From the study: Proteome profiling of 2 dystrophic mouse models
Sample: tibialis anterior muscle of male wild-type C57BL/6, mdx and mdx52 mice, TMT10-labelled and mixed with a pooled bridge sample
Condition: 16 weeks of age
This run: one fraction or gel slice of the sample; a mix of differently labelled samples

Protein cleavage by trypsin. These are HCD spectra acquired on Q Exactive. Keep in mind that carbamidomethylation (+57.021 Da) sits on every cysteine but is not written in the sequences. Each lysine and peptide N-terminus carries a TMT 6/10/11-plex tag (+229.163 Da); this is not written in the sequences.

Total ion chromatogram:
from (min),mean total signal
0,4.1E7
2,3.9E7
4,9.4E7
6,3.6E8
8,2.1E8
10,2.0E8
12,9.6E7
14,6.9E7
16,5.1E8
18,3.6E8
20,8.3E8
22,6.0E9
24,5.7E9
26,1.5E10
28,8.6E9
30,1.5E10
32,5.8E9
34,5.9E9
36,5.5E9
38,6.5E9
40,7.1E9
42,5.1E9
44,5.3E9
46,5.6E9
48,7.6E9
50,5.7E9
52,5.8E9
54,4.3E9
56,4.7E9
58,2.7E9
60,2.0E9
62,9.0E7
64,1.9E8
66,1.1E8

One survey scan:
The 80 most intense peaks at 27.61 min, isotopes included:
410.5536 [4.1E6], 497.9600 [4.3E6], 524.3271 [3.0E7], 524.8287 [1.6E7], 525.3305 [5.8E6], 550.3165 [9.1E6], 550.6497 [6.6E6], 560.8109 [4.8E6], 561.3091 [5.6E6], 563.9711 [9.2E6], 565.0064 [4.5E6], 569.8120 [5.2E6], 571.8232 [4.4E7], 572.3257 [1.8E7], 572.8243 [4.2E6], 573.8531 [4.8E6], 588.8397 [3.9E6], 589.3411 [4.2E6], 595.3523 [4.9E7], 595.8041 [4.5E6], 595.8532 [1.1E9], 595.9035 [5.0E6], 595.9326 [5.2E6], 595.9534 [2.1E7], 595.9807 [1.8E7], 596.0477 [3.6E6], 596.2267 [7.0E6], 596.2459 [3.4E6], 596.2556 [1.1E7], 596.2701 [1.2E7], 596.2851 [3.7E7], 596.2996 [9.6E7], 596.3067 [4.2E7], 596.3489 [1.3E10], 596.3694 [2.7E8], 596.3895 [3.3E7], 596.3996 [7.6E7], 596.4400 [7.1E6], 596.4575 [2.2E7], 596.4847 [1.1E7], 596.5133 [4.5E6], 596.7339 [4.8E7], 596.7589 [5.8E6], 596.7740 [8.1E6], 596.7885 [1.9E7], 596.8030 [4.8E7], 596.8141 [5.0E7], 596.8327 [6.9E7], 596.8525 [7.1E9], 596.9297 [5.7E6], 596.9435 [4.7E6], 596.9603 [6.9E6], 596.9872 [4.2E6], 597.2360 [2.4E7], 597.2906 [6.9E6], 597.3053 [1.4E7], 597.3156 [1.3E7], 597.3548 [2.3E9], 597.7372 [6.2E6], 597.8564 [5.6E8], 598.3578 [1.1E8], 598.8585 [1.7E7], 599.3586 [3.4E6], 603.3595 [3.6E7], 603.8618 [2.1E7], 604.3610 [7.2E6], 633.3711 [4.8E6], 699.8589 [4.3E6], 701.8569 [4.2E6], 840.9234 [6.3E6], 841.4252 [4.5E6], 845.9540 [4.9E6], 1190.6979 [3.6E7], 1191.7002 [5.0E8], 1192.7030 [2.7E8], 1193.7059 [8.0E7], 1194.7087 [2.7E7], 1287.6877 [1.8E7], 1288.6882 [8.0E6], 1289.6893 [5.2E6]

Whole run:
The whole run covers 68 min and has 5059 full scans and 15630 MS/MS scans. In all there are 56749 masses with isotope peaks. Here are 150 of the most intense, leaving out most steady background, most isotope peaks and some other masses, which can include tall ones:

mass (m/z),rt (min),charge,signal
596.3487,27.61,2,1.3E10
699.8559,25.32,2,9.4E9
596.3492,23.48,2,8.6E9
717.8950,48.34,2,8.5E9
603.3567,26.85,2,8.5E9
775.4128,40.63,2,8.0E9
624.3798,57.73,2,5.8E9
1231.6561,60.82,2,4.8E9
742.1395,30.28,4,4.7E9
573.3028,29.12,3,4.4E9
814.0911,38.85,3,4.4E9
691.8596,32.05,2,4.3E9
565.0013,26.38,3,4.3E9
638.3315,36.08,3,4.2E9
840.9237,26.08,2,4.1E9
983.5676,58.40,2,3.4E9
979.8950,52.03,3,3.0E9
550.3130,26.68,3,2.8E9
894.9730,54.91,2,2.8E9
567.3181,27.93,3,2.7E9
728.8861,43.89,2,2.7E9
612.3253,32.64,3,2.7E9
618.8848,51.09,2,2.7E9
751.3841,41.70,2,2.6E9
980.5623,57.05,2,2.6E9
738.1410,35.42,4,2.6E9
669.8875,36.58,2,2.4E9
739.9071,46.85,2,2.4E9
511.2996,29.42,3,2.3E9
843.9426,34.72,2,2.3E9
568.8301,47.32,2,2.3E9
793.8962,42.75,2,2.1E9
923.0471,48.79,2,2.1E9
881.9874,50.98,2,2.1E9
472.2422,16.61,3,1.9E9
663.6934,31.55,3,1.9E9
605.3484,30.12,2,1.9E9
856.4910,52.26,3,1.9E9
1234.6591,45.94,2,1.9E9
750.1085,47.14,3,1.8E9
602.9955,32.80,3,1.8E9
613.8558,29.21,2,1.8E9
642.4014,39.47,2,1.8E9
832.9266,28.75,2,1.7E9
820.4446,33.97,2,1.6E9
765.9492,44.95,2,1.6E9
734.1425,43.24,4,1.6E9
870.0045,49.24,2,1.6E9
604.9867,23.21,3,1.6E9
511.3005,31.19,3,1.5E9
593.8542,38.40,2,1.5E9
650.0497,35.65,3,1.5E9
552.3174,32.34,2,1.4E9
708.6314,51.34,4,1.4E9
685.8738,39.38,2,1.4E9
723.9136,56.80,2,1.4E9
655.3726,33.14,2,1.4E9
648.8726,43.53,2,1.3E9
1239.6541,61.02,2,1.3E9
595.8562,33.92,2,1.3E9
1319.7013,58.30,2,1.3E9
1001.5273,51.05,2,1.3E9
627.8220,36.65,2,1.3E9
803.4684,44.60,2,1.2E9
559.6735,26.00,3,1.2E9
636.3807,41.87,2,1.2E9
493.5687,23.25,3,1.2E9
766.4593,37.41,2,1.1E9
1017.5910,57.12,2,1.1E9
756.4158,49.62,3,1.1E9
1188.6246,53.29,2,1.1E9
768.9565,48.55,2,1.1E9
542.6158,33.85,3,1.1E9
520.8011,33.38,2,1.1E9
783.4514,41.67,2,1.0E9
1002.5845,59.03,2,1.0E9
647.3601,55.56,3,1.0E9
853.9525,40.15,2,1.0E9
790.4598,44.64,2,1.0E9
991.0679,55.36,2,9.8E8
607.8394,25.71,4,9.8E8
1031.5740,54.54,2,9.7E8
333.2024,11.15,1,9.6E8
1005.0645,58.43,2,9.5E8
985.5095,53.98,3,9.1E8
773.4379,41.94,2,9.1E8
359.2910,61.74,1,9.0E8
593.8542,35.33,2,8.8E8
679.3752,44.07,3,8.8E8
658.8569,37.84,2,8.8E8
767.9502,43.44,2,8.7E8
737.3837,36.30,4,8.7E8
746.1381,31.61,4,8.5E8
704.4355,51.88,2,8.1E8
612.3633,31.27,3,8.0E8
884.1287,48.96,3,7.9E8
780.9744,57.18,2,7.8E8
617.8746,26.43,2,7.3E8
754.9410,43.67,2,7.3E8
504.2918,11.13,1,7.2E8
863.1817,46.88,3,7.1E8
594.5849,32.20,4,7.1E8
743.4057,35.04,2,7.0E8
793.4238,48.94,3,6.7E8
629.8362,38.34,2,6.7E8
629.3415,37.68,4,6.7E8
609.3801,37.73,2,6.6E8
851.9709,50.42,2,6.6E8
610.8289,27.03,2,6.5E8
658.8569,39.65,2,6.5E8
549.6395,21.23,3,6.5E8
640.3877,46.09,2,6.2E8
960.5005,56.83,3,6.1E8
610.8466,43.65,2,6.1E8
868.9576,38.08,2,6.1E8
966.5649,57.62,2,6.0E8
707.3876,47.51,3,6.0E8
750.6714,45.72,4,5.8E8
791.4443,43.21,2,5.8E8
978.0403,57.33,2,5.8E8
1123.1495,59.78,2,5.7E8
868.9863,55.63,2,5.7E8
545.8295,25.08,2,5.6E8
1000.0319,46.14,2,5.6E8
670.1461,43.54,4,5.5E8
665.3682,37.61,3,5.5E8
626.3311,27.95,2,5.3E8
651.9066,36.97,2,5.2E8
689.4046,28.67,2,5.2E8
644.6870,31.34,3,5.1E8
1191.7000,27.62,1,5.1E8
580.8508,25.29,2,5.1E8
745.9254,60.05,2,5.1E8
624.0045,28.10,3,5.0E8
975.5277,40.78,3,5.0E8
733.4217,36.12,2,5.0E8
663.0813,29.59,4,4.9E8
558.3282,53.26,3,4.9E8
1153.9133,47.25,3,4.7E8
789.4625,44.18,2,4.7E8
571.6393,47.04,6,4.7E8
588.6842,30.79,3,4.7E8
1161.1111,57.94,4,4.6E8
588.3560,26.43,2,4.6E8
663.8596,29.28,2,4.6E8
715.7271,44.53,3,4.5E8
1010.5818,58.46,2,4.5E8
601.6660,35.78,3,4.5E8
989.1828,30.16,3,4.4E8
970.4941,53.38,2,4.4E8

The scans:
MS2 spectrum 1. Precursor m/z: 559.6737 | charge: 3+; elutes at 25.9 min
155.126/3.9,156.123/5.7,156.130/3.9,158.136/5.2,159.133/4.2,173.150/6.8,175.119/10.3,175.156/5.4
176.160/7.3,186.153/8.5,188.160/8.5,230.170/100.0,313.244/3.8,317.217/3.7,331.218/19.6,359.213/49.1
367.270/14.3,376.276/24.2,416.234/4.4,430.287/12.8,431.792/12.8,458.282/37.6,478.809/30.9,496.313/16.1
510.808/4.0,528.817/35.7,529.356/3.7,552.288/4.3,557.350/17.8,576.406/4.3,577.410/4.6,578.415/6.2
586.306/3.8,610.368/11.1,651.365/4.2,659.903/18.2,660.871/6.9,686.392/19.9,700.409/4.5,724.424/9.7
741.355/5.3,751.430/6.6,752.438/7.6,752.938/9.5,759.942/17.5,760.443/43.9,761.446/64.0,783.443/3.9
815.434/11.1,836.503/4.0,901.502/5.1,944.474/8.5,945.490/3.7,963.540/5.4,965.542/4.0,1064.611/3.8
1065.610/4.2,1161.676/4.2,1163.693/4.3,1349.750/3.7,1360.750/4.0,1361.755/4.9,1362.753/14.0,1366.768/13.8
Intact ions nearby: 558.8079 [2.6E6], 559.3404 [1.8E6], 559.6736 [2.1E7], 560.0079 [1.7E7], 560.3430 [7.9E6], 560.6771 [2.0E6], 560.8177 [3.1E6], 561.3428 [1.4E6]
Marked peaks: 376.276 -> y1; 367.270 -> y2++; 431.792 -> y3++; 496.313 -> y4++; 610.368 -> y6++; 659.903 -> y7++; 359.213 -> b1; 458.282 -> b2; 557.350 -> b3; 686.392 -> b4; 815.434 -> b5; 944.474 -> b6; 651.365 -> b7++; 331.218 -> a1; 430.287 -> a2; 529.356 -> a3; 230.170 -> tag ion
Top candidate: EVVEEEKK
Estimated confidence: secure
Other candidates: n/a

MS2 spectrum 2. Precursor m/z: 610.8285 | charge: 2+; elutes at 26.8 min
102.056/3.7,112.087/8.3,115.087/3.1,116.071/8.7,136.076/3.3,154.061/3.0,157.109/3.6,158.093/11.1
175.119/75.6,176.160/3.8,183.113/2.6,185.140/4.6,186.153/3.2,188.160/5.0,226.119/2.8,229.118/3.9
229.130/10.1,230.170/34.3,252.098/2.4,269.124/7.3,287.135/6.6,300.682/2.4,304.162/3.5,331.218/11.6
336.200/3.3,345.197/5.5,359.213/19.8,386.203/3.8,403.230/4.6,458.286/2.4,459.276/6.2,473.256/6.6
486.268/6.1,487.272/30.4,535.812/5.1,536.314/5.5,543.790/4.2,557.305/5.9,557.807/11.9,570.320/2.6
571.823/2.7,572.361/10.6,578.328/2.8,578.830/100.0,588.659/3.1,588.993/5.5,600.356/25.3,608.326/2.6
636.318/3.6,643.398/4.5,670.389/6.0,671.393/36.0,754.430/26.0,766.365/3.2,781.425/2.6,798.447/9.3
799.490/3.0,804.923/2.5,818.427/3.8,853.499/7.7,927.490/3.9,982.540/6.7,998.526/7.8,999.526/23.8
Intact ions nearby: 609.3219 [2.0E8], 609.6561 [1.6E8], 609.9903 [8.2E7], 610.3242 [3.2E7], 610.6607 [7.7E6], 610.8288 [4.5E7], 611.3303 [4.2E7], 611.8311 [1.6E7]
Marked peaks: 175.119 -> y1; 304.162 -> y2; 403.230 -> y3; 359.213 -> b1; 487.272 -> b2; 600.356 -> b3; 671.393 -> b4; 818.427 -> b5; 157.109 -> y1-H2O; 158.093 -> y1-NH3; 287.135 -> y2-NH3; 386.203 -> y3-NH3; 486.268 -> y4-CH4SO; 557.305 -> y5-CH4SO; 670.389 -> y6-CH4SO; 798.447 -> y7-CH4SO; 754.430 -> b5-CH4SO; 853.499 -> b6-CH4SO; 982.540 -> b7-CH4SO; 331.218 -> a1; 459.276 -> a2; 572.361 -> a3; 643.398 -> a4; 578.830 -> precursor-CH4SO++; 102.056 -> imm E; 112.087 -> imm R-NH3; 230.170 -> tag ion
Top candidate: EQLAM(ox)VER
Estimated confidence: secure
Other candidates: n/a

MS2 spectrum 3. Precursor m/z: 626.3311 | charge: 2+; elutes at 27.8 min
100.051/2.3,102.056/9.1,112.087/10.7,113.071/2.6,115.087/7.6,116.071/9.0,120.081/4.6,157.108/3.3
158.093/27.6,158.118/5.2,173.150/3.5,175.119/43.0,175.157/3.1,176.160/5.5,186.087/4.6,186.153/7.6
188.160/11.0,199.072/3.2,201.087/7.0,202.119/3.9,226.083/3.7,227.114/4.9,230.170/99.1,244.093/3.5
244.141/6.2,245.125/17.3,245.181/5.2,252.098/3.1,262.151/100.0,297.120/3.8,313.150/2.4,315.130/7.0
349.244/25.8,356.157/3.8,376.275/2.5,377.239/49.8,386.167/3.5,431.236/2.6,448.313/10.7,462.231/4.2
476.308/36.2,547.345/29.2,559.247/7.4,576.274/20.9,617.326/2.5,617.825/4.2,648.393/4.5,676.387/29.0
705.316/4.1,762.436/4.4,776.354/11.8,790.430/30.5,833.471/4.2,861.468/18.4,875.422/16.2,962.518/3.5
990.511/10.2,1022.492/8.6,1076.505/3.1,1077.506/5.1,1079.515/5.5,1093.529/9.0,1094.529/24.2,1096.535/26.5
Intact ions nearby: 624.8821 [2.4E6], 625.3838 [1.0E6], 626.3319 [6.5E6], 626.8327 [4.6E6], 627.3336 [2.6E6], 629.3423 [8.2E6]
Marked peaks: 175.119 -> y1; 262.151 -> y2; 462.231 -> y4; 576.274 -> y5; 705.316 -> y6; 776.354 -> y7; 875.422 -> y8; 377.239 -> b1; 476.308 -> b2; 547.345 -> b3; 676.387 -> b4; 790.430 -> b5; 861.468 -> b6; 990.511 -> b7; 157.108 -> y1-H2O; 158.093 -> y1-NH3; 244.141 -> y2-H2O; 245.125 -> y2-NH3; 559.247 -> y5-NH3; 349.244 -> a1; 448.313 -> a2; 648.393 -> a4; 762.436 -> a5; 833.471 -> a6; 962.518 -> a7; 617.326 -> precursor-H2O++; 186.087 -> internal-NA; 201.087 -> internal-AE; 226.083 -> internal-EN-H2O; 244.093 -> internal-EN; 297.120 -> internal-AEN-H2O; 315.130 -> internal-AEN; 386.167 -> internal-AENA; 102.056 -> imm E; 112.087 -> imm R-NH3; 120.081 -> imm F; 230.170 -> tag ion
Top candidate: FVAENAESR
Estimated confidence: secure
Other candidates: n/a

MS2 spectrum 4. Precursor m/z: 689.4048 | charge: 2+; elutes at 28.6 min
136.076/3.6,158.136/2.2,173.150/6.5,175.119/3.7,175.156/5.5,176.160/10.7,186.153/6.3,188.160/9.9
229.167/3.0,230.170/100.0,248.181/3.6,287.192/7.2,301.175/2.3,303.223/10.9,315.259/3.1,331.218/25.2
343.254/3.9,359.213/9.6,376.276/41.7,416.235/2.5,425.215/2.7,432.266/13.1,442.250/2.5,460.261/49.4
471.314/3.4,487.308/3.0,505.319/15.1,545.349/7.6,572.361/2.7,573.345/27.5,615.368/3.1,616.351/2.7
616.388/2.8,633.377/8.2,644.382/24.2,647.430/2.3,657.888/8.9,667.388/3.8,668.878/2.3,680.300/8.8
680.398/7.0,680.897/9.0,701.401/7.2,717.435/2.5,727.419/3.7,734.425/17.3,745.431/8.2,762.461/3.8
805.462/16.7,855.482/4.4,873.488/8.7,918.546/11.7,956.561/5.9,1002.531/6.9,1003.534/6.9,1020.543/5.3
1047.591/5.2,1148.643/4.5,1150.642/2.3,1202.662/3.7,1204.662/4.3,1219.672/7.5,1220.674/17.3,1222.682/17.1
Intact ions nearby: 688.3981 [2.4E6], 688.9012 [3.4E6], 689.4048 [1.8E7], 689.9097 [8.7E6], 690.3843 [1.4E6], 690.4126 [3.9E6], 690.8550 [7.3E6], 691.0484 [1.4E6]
Marked peaks: 376.276 -> y1; 505.319 -> y2; 633.377 -> y3; 734.425 -> y4; 805.462 -> y5; 918.546 -> y6; 1047.591 -> y7; 331.218 -> b1; 460.261 -> b2; 573.345 -> b3; 644.382 -> b4; 745.431 -> b5; 873.488 -> b6; 1002.531 -> b7; 487.308 -> y2-H2O; 615.368 -> y3-H2O; 616.351 -> y3-NH3; 442.250 -> b2-H2O; 727.419 -> b5-H2O; 855.482 -> b6-H2O; 303.223 -> a1; 432.266 -> a2; 545.349 -> a3; 616.388 -> a4; 717.435 -> a5; 680.398 -> precursor-H2O++; 230.170 -> tag ion; 680.897 -> precursor-H2O++ isotope; 1003.534 -> b7 isotope
Top candidate: TELATQEK
Estimated confidence: secure
Other candidates: n/a

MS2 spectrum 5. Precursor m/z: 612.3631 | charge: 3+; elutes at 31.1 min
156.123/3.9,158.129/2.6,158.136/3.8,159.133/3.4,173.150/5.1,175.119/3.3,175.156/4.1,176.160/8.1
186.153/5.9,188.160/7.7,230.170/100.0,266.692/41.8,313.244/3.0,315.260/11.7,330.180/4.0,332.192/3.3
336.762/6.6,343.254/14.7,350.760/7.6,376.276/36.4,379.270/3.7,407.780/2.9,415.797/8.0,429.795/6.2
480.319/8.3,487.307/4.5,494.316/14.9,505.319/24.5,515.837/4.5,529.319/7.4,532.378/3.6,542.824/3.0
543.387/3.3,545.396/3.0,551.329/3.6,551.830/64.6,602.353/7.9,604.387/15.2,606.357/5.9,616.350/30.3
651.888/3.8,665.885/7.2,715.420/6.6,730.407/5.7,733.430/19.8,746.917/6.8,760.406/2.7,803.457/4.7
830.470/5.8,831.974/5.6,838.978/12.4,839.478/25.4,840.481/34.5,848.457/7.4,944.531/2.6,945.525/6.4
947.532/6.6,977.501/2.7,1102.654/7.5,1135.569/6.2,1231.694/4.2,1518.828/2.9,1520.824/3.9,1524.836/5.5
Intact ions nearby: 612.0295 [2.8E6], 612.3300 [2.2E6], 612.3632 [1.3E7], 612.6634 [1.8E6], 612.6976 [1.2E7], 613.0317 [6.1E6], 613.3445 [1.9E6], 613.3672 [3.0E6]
Marked peaks: 376.276 -> y1; 505.319 -> y2; 604.387 -> y3; 733.430 -> y4; 848.457 -> y5; 977.501 -> y6; 1135.569 -> y8; 746.917 -> y9++; 343.254 -> b1; 350.760 -> b2++; 379.270 -> b3++; 429.795 -> b4++; 494.316 -> b5++; 1102.654 -> b6; 551.830 -> b6++; 1231.694 -> b7; 616.350 -> b7++; 665.885 -> b8++; 730.407 -> b9++; 487.307 -> y2-H2O; 715.420 -> y4-H2O; 542.824 -> b6-H2O++; 315.260 -> a1; 606.357 -> precursor-H2O+++; 230.170 -> tag ion
Top candidate: LKGTEDEVEK
Estimated confidence: secure
Other candidates: n/a

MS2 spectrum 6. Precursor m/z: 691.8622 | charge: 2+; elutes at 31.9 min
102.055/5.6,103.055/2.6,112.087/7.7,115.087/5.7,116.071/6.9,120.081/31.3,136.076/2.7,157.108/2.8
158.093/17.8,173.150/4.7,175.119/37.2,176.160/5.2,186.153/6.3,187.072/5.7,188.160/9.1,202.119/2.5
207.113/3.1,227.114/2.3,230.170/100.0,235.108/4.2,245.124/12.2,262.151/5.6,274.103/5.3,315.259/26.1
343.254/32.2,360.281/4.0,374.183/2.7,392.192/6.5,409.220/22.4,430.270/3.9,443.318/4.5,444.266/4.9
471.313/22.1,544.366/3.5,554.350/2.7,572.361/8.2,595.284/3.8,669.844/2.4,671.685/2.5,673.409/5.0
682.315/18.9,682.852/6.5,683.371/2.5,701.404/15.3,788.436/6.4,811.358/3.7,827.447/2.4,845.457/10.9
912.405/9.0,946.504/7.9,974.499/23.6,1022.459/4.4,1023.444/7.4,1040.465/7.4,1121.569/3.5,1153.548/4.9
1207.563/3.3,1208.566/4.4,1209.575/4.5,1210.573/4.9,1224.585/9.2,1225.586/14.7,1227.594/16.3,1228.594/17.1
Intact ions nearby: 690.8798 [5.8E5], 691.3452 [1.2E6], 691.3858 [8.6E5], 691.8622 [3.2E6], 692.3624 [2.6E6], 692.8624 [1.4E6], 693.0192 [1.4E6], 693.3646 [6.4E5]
Marked peaks: 175.119 -> y1; 262.151 -> y2; 409.220 -> y3; 595.284 -> y5; 682.315 -> y6; 811.358 -> y7; 912.405 -> y8; 1040.465 -> y9; 343.254 -> b1; 471.313 -> b2; 572.361 -> b3; 701.404 -> b4; 788.436 -> b5; 845.457 -> b6; 974.499 -> b7; 1121.569 -> b8; 157.108 -> y1-H2O; 158.093 -> y1-NH3; 245.124 -> y2-NH3; 392.192 -> y3-NH3; 1022.459 -> y9-H2O; 1023.444 -> y9-NH3; 554.350 -> b3-H2O; 827.447 -> b6-H2O; 315.259 -> a1; 443.318 -> a2; 544.366 -> a3; 673.409 -> a4; 946.504 -> a7; 682.852 -> precursor-H2O++; 187.072 -> internal-GE; 207.113 -> internal-FS-CO; 235.108 -> internal-FS; 274.103 -> internal-ESG; 102.055 -> imm E; 112.087 -> imm R-NH3; 120.081 -> imm F; 230.170 -> tag ion
Top candidate: LQTESGEFSR
Estimated confidence: secure
Other candidates: n/a

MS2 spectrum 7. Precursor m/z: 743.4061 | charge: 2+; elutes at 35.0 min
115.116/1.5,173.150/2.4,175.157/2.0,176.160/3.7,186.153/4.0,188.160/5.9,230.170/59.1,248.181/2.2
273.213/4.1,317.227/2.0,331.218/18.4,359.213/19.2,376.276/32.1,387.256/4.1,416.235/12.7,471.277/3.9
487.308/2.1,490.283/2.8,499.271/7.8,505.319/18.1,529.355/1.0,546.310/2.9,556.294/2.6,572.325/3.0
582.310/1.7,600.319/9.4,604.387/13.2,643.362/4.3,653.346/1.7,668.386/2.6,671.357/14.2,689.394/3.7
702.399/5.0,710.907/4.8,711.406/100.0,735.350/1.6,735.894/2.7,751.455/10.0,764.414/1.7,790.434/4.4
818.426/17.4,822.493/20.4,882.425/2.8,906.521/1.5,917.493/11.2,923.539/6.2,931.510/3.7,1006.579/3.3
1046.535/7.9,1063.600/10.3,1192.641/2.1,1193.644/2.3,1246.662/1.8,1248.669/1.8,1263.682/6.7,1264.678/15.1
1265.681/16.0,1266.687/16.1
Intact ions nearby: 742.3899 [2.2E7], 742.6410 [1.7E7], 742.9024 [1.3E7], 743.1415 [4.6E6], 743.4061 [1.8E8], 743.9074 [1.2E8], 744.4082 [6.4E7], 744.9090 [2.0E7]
Marked peaks: 376.276 -> y1; 505.319 -> y2; 604.387 -> y3; 751.455 -> y4; 822.493 -> y5; 923.539 -> y6; 359.213 -> b1; 416.235 -> b2; 735.350 -> b5; 882.425 -> b6; 487.308 -> y2-H2O; 906.521 -> y6-NH3; 1006.579 -> y7-CH4SO; 1063.600 -> y8-CH4SO; 499.271 -> b3-CH4SO; 600.319 -> b4-CH4SO; 671.357 -> b5-CH4SO; 818.426 -> b6-CH4SO; 917.493 -> b7-CH4SO; 1046.535 -> b8-CH4SO; 331.218 -> a1; 711.406 -> precursor-CH4SO++; 230.170 -> tag ion
Top candidate: EGM(ox)TAFVEK
Estimated confidence: secure
Other candidates: n/a

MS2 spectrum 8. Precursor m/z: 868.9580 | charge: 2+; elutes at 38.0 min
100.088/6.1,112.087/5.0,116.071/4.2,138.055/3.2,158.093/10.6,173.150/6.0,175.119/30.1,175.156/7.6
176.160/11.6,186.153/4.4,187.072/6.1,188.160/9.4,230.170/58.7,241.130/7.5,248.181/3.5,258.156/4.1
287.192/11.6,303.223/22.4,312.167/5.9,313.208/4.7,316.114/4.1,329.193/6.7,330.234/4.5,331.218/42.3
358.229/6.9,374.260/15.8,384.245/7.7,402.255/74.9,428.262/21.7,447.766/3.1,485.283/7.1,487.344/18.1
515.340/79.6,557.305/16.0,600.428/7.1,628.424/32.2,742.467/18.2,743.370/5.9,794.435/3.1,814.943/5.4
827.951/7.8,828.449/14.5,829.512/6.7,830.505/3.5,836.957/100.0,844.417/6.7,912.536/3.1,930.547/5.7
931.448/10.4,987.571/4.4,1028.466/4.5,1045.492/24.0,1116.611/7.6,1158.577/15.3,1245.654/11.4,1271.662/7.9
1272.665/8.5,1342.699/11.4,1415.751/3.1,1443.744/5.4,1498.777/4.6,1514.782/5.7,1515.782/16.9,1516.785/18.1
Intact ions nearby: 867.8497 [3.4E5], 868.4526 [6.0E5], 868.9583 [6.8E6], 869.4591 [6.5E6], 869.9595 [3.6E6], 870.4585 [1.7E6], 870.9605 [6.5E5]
Marked peaks: 175.119 -> y1; 331.218 -> b1; 402.255 -> b2; 515.340 -> b3; 628.424 -> b4; 742.467 -> b5; 930.547 -> b7; 987.571 -> b8; 1116.611 -> b9; 1245.654 -> b10; 1415.751 -> b12; 158.093 -> y1-NH3; 258.156 -> y2-CH4SO; 329.193 -> y3-CH4SO; 428.262 -> y4-CH4SO; 557.305 -> y5-CH4SO; 743.370 -> y7-CH4SO; 844.417 -> y8-CH4SO; 931.448 -> y9-CH4SO; 1045.492 -> y10-CH4SO; 1158.577 -> y11-CH4SO; 1271.662 -> y12-CH4SO; 1342.699 -> y13-CH4SO; 384.245 -> b2-H2O; 912.536 -> b7-H2O; 303.223 -> a1; 374.260 -> a2; 487.344 -> a3; 600.428 -> a4; 836.957 -> precursor-CH4SO++; 187.072 -> internal-GE; 316.114 -> internal-GEE; 112.087 -> imm R-NH3; 230.170 -> tag ion; 1272.665 -> y12-CH4SO isotope
Top candidate: TALINSTGEEVAM(ox)R
Estimated confidence: secure
Other candidates: n/a

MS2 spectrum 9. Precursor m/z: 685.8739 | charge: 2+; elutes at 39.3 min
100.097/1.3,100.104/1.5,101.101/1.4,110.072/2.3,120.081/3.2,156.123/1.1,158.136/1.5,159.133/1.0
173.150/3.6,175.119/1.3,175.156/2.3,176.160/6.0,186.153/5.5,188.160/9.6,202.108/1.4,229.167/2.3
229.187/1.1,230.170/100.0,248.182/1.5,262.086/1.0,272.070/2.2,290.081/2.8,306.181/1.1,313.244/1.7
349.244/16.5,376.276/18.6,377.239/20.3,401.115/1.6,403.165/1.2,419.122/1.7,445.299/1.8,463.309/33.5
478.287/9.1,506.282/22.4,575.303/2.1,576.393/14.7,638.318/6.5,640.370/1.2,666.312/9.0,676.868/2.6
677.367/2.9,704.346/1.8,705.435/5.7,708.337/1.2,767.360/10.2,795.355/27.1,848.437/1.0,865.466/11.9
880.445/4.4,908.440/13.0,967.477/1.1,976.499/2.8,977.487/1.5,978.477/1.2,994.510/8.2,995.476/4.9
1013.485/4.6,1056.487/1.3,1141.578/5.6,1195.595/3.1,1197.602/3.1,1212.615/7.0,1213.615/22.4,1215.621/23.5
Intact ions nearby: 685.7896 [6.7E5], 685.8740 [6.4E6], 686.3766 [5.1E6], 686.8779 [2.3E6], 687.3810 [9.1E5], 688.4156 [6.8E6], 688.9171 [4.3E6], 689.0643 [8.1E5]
Marked peaks: 376.276 -> y1; 463.309 -> y2; 576.393 -> y3; 705.435 -> y4; 865.466 -> y5; 994.510 -> y6; 377.239 -> b1; 506.282 -> b2; 666.312 -> b3; 795.355 -> b4; 908.440 -> b5; 995.476 -> b6; 445.299 -> y2-H2O; 848.437 -> y5-NH3; 976.499 -> y6-H2O; 977.487 -> y6-NH3; 349.244 -> a1; 478.287 -> a2; 638.318 -> a3; 767.360 -> a4; 880.445 -> a5; 967.477 -> a6; 676.868 -> precursor-H2O++; 677.367 -> precursor-NH3++; 262.086 -> internal-EC-CO; 272.070 -> internal-EC-H2O; 290.081 -> internal-EC; 401.115 -> internal-ECE-H2O; 403.165 -> internal-CEI; 419.122 -> internal-ECE; 120.081 -> imm F; 230.170 -> tag ion
Top candidate: FECEISK
Estimated confidence: secure
Other candidates: n/a

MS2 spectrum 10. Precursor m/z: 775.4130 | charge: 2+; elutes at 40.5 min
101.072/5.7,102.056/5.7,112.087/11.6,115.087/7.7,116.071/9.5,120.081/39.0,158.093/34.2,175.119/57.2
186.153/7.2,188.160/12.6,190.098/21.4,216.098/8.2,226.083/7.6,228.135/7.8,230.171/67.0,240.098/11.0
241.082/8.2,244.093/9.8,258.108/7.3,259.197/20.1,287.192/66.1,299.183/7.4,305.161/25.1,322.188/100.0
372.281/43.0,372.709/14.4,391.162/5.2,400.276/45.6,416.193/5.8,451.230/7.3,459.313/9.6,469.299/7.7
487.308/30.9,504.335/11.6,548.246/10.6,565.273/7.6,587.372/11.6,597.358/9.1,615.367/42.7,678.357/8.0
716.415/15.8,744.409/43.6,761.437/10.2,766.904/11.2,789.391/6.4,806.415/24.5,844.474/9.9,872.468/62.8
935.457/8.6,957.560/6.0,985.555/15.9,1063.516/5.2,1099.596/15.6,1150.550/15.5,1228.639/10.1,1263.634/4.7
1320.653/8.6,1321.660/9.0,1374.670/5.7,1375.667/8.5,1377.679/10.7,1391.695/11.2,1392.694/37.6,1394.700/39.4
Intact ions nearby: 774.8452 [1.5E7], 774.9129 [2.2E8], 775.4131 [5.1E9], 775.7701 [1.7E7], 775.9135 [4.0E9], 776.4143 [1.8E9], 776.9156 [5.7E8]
Marked peaks: 175.119 -> y1; 322.188 -> y2; 451.230 -> y3; 565.273 -> y4; 678.357 -> y5; 806.415 -> y6; 935.457 -> y7; 1063.516 -> y8; 1150.550 -> y9; 1263.634 -> y10; 287.192 -> b1; 400.276 -> b2; 487.308 -> b3; 615.367 -> b4; 744.409 -> b5; 872.468 -> b6; 985.555 -> b7; 1099.596 -> b8; 1228.639 -> b9; 158.093 -> y1-NH3; 305.161 -> y2-NH3; 548.246 -> y4-NH3; 789.391 -> y6-NH3; 469.299 -> b3-H2O; 597.358 -> b4-H2O; 259.197 -> a1; 372.281 -> a2; 459.313 -> a3; 587.372 -> a4; 716.415 -> a5; 844.474 -> a6; 957.560 -> a7; 766.904 -> precursor-NH3++; 216.098 -> internal-SQ; 226.083 -> internal-NE-H2O; 228.135 -> internal-LN; 240.098 -> internal-QE-H2O; 244.093 -> internal-NE; 258.108 -> internal-QE; 391.162 -> internal-NEF; 101.072 -> imm Q; 102.056 -> imm E; 112.087 -> imm R-NH3; 120.081 -> imm F; 230.171 -> tag ion
Top candidate: GLSQEQLNEFR
Estimated confidence: secure
Other candidates: n/a

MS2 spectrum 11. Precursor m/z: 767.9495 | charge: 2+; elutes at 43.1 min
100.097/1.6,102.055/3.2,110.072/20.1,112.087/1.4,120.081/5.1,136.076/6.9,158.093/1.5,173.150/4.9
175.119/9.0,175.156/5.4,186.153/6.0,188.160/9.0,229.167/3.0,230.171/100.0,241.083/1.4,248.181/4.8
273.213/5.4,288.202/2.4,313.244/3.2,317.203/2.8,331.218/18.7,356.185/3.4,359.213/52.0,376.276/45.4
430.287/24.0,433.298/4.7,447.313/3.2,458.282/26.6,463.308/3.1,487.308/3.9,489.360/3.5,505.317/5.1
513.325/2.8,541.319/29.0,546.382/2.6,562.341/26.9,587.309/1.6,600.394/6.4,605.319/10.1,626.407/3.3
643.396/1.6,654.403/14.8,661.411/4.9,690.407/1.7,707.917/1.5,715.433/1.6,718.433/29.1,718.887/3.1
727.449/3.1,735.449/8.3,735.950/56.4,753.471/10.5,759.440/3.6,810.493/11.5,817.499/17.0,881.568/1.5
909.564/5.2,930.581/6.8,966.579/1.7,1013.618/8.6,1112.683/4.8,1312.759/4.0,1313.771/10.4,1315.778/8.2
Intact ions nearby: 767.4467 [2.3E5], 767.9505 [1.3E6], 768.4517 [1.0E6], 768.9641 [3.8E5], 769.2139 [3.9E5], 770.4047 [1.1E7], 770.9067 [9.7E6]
Marked peaks: 376.276 -> y1; 505.317 -> y2; 562.341 -> y3; 661.411 -> y4; 718.433 -> y5; 817.499 -> y6; 930.581 -> y7; 359.213 -> b1; 458.282 -> b2; 605.319 -> b3; 487.308 -> y2-H2O; 643.396 -> y4-H2O; 1013.618 -> y8-CH4SO; 1112.683 -> y9-CH4SO; 541.319 -> b3-CH4SO; 587.309 -> b3-H2O; 654.403 -> b4-CH4SO; 753.471 -> b5-CH4SO; 810.493 -> b6-CH4SO; 909.564 -> b7-CH4SO; 966.579 -> b8-CH4SO; 331.218 -> a1; 430.287 -> a2; 735.950 -> precursor-CH4SO++; 759.440 -> precursor-NH3++; 102.055 -> imm E; 230.171 -> tag ion
Top candidate: EVM(ox)IVGVGEK
Estimated confidence: secure
Other candidates: n/a

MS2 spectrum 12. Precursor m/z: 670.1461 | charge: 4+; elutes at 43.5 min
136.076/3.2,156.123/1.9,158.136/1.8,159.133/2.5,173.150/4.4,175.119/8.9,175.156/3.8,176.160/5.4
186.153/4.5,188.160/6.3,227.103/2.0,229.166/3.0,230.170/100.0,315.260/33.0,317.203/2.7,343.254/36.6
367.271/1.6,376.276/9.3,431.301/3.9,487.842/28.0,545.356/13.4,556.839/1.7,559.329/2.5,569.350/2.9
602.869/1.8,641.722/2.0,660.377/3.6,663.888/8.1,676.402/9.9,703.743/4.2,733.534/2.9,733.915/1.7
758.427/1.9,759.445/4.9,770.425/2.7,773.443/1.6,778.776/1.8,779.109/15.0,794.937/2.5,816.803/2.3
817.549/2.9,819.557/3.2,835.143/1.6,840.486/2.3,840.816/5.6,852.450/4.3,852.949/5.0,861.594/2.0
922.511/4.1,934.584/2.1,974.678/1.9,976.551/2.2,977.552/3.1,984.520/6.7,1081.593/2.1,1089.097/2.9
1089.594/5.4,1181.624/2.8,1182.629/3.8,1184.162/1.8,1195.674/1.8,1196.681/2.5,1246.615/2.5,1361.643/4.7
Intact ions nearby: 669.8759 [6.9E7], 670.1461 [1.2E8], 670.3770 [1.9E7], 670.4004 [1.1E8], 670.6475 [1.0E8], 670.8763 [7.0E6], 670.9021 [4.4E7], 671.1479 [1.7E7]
Marked peaks: 376.276 -> y1; 733.534 -> y2; 367.271 -> y2++; 861.594 -> y3; 431.301 -> y3++; 974.678 -> y4; 487.842 -> y4++; 545.356 -> y5++; 602.869 -> y6++; 676.402 -> y7++; 733.915 -> y8++; 641.722 -> y10+++; 703.743 -> y12+++; 779.109 -> y14+++; 343.254 -> b1; 569.350 -> b3; 556.839 -> b6++; 663.888 -> b8++; 794.937 -> b10++; 852.450 -> b11++; 315.260 -> a1; 227.103 -> internal-PE; 770.425 -> internal-PEGEK; 230.170 -> tag ion; 852.949 -> b11++ isotope
Top candidate: IPEGEKVDFDDIQKK
Estimated confidence: secure
Other candidates: n/a

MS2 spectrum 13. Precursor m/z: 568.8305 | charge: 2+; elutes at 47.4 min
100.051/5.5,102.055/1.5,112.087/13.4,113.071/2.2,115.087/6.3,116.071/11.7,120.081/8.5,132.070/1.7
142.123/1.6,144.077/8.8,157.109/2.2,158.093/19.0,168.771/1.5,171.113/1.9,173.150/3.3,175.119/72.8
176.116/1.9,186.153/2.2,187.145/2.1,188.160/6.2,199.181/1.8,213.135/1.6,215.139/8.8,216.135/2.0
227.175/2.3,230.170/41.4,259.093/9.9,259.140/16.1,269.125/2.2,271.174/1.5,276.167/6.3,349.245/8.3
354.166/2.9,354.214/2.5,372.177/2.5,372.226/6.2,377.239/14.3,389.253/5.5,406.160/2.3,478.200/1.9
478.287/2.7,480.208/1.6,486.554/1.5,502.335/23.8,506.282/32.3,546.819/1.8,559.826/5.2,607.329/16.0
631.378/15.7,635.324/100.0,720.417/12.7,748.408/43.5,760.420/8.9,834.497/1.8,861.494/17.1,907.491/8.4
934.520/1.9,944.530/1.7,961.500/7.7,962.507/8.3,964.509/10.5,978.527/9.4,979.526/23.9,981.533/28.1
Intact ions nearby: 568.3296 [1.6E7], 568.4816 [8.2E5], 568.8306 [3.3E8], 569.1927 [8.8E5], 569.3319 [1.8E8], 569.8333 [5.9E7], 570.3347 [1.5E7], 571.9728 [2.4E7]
Marked peaks: 175.119 -> y1; 276.167 -> y2; 389.253 -> y3; 502.335 -> y4; 631.378 -> y5; 760.420 -> y6; 377.239 -> b1; 506.282 -> b2; 635.324 -> b3; 748.408 -> b4; 861.494 -> b5; 157.109 -> y1-H2O; 158.093 -> y1-NH3; 259.140 -> y2-NH3; 372.226 -> y3-NH3; 944.530 -> b6-H2O; 349.245 -> a1; 478.287 -> a2; 607.329 -> a3; 720.417 -> a4; 559.826 -> precursor-H2O++; 187.145 -> internal-LT-CO; 199.181 -> internal-IL-CO; 215.139 -> internal-LT; 227.175 -> internal-IL; 259.093 -> internal-EE; 354.166 -> internal-EEI-H2O; 372.177 -> internal-EEI; 102.055 -> imm E; 112.087 -> imm R-NH3; 120.081 -> imm F; 230.170 -> tag ion
Top candidate: FEEILTR
Estimated confidence: secure
Other candidates: n/a

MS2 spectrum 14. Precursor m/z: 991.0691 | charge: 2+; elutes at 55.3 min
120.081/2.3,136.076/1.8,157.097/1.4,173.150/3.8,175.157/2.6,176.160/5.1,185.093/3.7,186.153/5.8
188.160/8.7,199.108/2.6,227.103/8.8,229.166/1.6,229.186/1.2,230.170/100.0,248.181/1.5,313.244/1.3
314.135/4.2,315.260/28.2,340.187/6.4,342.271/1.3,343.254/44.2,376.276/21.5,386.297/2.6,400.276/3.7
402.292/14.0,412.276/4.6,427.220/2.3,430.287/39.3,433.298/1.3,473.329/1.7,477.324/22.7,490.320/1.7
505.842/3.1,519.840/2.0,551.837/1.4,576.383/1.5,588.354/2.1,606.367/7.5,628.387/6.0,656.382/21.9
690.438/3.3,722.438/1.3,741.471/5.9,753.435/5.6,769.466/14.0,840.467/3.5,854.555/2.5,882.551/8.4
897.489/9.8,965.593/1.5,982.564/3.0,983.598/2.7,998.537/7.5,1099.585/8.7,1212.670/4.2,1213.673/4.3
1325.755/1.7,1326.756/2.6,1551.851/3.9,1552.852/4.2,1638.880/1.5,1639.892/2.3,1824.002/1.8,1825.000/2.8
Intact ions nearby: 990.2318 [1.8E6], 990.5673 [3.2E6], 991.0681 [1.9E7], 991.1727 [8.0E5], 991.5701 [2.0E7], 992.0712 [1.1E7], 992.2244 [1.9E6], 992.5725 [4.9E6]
Marked peaks: 376.276 -> y1; 477.324 -> y2; 606.367 -> y3; 753.435 -> y4; 840.467 -> y5; 897.489 -> y6; 998.537 -> y7; 1099.585 -> y8; 1212.670 -> y9; 1325.755 -> y10; 1551.851 -> y12; 1638.880 -> y13; 343.254 -> b1; 430.287 -> b2; 656.382 -> b4; 769.466 -> b5; 882.551 -> b6; 983.598 -> b7; 588.354 -> y3-H2O; 412.276 -> b2-H2O; 965.593 -> b7-H2O; 315.260 -> a1; 402.292 -> a2; 628.387 -> a4; 741.471 -> a5; 854.555 -> a6; 157.097 -> internal-SP-CO; 185.093 -> internal-SP; 199.108 -> internal-PE-CO; 227.103 -> internal-PE; 314.135 -> internal-SPE; 340.187 -> internal-PEL; 427.220 -> internal-SPEL; 120.081 -> imm F; 230.170 -> tag ion; 1213.673 -> y9 isotope; 1326.756 -> y10 isotope; 1552.852 -> y12 isotope; 1639.892 -> y13 isotope
Top candidate: LSPELLTTGSFETK
Estimated confidence: secure
Other candidates: n/a

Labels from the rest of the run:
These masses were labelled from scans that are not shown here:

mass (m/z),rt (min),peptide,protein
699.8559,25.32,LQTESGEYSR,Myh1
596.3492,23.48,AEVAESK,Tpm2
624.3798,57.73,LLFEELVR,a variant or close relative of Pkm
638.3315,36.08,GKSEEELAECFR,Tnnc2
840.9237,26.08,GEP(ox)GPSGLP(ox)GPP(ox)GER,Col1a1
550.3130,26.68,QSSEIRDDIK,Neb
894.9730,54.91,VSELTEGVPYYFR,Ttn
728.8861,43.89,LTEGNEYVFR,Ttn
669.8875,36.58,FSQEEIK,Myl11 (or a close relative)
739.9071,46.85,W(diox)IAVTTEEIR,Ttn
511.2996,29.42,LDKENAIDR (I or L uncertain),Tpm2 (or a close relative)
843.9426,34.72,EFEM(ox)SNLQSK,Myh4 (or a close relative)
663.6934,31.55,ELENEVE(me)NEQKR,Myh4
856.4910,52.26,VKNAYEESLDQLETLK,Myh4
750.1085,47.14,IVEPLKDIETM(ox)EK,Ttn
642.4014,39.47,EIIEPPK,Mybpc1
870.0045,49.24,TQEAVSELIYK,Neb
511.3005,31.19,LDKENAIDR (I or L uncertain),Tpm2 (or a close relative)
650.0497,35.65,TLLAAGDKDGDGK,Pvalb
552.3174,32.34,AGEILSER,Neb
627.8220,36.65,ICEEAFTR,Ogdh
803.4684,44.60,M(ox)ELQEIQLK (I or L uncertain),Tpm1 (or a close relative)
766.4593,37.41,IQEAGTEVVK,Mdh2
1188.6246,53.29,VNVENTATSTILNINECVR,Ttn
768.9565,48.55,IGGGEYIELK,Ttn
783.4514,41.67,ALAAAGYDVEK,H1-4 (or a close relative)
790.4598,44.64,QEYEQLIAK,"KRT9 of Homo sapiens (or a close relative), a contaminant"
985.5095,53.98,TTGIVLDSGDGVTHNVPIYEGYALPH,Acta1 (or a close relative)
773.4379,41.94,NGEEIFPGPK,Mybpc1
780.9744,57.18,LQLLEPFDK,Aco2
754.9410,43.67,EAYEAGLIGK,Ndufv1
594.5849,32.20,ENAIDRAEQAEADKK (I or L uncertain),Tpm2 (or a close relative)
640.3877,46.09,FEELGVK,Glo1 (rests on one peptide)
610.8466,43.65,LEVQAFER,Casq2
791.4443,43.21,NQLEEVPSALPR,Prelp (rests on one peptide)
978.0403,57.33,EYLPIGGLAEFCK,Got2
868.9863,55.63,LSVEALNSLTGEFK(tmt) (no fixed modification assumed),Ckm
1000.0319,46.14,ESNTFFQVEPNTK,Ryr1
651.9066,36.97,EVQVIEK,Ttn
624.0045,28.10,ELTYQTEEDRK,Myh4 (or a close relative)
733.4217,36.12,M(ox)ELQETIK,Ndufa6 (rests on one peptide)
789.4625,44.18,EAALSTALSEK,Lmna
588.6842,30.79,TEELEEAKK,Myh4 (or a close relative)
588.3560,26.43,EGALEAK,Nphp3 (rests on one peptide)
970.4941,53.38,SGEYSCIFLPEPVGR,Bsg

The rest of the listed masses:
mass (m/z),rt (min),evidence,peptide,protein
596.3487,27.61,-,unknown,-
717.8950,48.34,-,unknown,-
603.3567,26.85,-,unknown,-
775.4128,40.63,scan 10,GLSQEQLNEFR,Actn3
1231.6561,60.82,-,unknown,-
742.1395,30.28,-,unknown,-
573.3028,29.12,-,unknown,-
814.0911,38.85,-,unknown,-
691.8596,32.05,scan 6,LQTESGEFSR,Myh2
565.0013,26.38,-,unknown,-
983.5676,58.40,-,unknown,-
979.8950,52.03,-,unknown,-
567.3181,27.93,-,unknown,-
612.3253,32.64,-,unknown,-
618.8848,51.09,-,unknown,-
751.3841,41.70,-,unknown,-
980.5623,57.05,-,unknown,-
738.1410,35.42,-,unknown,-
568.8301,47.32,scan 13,FEEILTR,Ckm
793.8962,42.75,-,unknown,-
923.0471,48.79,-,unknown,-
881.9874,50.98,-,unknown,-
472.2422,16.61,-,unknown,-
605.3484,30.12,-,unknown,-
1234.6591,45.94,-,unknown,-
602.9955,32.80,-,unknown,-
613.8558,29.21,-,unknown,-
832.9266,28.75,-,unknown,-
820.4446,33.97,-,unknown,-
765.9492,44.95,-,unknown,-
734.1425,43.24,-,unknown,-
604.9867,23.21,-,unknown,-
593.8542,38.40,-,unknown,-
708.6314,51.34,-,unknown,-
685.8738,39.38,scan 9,FECEISK,Ttn
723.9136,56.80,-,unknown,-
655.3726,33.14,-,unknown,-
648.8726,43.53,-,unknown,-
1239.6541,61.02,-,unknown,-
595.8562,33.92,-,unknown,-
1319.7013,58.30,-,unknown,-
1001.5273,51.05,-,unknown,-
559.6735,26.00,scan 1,EVVEEEKK,Mybpc2
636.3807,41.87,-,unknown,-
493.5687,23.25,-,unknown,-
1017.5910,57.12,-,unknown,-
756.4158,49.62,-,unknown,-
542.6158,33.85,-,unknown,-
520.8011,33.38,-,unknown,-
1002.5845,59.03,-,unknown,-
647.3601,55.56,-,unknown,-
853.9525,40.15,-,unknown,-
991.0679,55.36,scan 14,LSPELLTTGSFETK,Hk2
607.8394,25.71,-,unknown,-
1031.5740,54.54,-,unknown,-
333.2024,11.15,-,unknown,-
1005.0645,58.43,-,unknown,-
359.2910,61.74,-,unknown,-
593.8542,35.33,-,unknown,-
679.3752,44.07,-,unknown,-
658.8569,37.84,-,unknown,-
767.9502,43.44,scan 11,EVM(ox)IVGVGEK,Atp5f1c
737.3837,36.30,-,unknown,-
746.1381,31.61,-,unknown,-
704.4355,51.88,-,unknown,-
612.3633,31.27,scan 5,LKGTEDEVEK,Tpm2
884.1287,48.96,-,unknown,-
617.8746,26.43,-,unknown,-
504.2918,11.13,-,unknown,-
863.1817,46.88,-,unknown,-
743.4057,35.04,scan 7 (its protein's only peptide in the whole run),EGM(ox)TAFVEK,Echs1 (rests on one peptide)
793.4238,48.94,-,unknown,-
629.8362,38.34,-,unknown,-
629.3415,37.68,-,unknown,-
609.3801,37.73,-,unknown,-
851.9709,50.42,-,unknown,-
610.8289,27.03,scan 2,EQLAM(ox)VER,Myh4 (or a close relative)
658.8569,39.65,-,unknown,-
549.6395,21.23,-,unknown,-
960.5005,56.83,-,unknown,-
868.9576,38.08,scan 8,TALINSTGEEVAM(ox)R,Lmna
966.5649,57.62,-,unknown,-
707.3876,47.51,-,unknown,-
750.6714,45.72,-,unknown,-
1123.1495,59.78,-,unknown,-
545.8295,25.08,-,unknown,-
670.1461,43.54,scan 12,IPEGEKVDFDDIQKK,Tnnt3
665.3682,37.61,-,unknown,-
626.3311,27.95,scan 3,FVAENAESR,Obscn
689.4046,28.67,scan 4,TELATQEK,Plec
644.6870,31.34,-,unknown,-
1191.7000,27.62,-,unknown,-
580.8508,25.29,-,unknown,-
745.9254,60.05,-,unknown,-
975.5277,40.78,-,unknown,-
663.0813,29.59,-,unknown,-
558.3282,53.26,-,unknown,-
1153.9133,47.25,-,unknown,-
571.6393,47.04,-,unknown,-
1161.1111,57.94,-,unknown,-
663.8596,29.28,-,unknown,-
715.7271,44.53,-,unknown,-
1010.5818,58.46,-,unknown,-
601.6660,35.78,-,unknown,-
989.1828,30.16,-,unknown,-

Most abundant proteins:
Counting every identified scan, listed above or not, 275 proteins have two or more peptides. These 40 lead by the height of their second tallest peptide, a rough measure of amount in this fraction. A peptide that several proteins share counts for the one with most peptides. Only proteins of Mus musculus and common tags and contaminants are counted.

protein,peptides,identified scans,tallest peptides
"Titin (Ttn, A2ASS6)",209,278,2.8E9 2.7E9 2.4E9
"Tropomyosin beta chain (Tpm2, P58774)",26,55,8.6E9 2.3E9 2.0E9
"Myosin-4 (Myh4, Q5SX39)",85,162,2.3E9 1.9E9 1.9E9
"Nebulin (Neb, A0A571BF58)",57,74,2.8E9 1.6E9 1.4E9
"Myosin-binding protein C, slow-type (Mybpc1, Q6P6L5)",11,14,1.8E9 9.1E8 3.1E8
"Myosin regulatory light chain 11 (Myl11, P97457)",8,14,2.4E9 7.6E8 1.6E8
"Creatine kinase M-type (Ckm, P07310)",12,22,2.3E9 5.7E8 9.1E7
"Prelamin-A/C (Lmna, P48678)",5,6,6.1E8 4.7E8 3.5E7
"Myosin-1 (Myh1, Q5SX40)",30,58,9.4E9 4.1E8 1.7E8
"Sarcoplasmic/endoplasmic reticulum calcium ATPase 1 (Atp2a1, Q8R429)",14,23,3.9E8 3.8E8 3.1E8
"Tropomyosin alpha-1 chain (Tpm1, P58771)",13,29,1.2E9 3.5E8 1.7E8
"Ryanodine receptor 1 (Ryr1, E9PZQ0)",11,15,5.6E8 3.0E8 2.6E8
"Troponin C, skeletal muscle (Tnnc2, P20801)",4,10,4.2E9 2.3E8 2.5E7
"Plectin (Plec, Q9QXS1)",24,27,5.2E8 2.1E8 1.9E8
"Actin, alpha skeletal muscle (Acta1, P68134) (or a close relative)",12,18,9.1E8 2.1E8 9.1E7
"Fructose-bisphosphate aldolase A (Aldoa, P05064)",12,16,5.4E8 2.0E8 6.4E7
"Alpha-actinin-3 (Actn3, O88990)",22,41,8.0E9 1.9E8 1.7E8
"Myomesin-1 (Myom1, Q62234)",14,19,2.8E8 1.9E8 4.9E7
"Alpha-actinin-2 (Actn2, Q9JI91)",9,19,9.3E8 1.9E8 1.7E8
"Glycogen phosphorylase, muscle form (Pygm, Q9WUB3)",13,16,2.0E8 1.9E8 3.3E7
"Endoplasmic reticulum chaperone BiP (Hspa5, P20029)",2,3,2.3E8 1.9E8
"Obscurin (Obscn, A2AAJ9)",15,17,5.3E8 1.8E8 6.4E7
"Collagen alpha-1(I) chain (Col1a1, P11087)",5,11,4.1E9 1.7E8 3.2E7
"Myomesin-3 (Myom3, A2ABU4)",4,6,2.5E8 1.5E8 8.1E7
"Long-chain-fatty-acid--CoA ligase 1 (Acsl1, P41216)",2,2,2.8E8 1.3E8
"Myosin-binding protein C, fast-type (Mybpc2, Q5XKE0)",17,21,1.2E9 1.2E8 1.0E8
"Periostin (Postn, Q62009)",3,4,1.6E8 1.1E8 2.0E6
"Beta-enolase (Eno3, P21550)",10,12,3.6E8 1.0E8 9.4E7
"Aconitate hydratase, mitochondrial (Aco2, Q99KI0)",9,14,7.8E8 9.7E7 1.8E7
"Ubiquitin-ribosomal protein eS31 fusion protein (Rps27a, P62983) (or a close relative)",2,4,1.5E8 9.7E7
"Malate dehydrogenase, mitochondrial (Mdh2, P08249)",7,7,1.1E9 9.3E7 5.3E7
"Myosin light chain 1/3, skeletal muscle isoform (Myl1, P05977)",9,13,2.1E8 9.1E7 4.9E7
"CAP-Gly domain-containing linker protein 1 (Clip1, Q922J3)",4,4,1.2E8 8.4E7 6.9E6
"Troponin T, fast skeletal muscle (Tnnt3, Q9QZ47)",14,15,5.5E8 7.8E7 4.2E7
"Glyceraldehyde-3-phosphate dehydrogenase (Gapdh, P16858)",6,10,8.1E7 7.7E7 7.1E7
"Bifunctional glutamate/proline--tRNA ligase (Eprs1, Q8CGC7)",4,6,1.1E8 7.3E7 8.8E6
"Myomesin 2 (Myom2, Q14BI5)",16,18,7.2E7 6.5E7 6.2E7
"Albumin (Alb, P07724)",11,16,1.4E8 6.2E7 5.6E7
"Collagen alpha-3(VI) chain (Col6a3, E9PWQ3)",4,6,9.8E7 6.0E7 8.5E6
"Basigin (Bsg, P18572)",2,2,4.4E8 5.4E7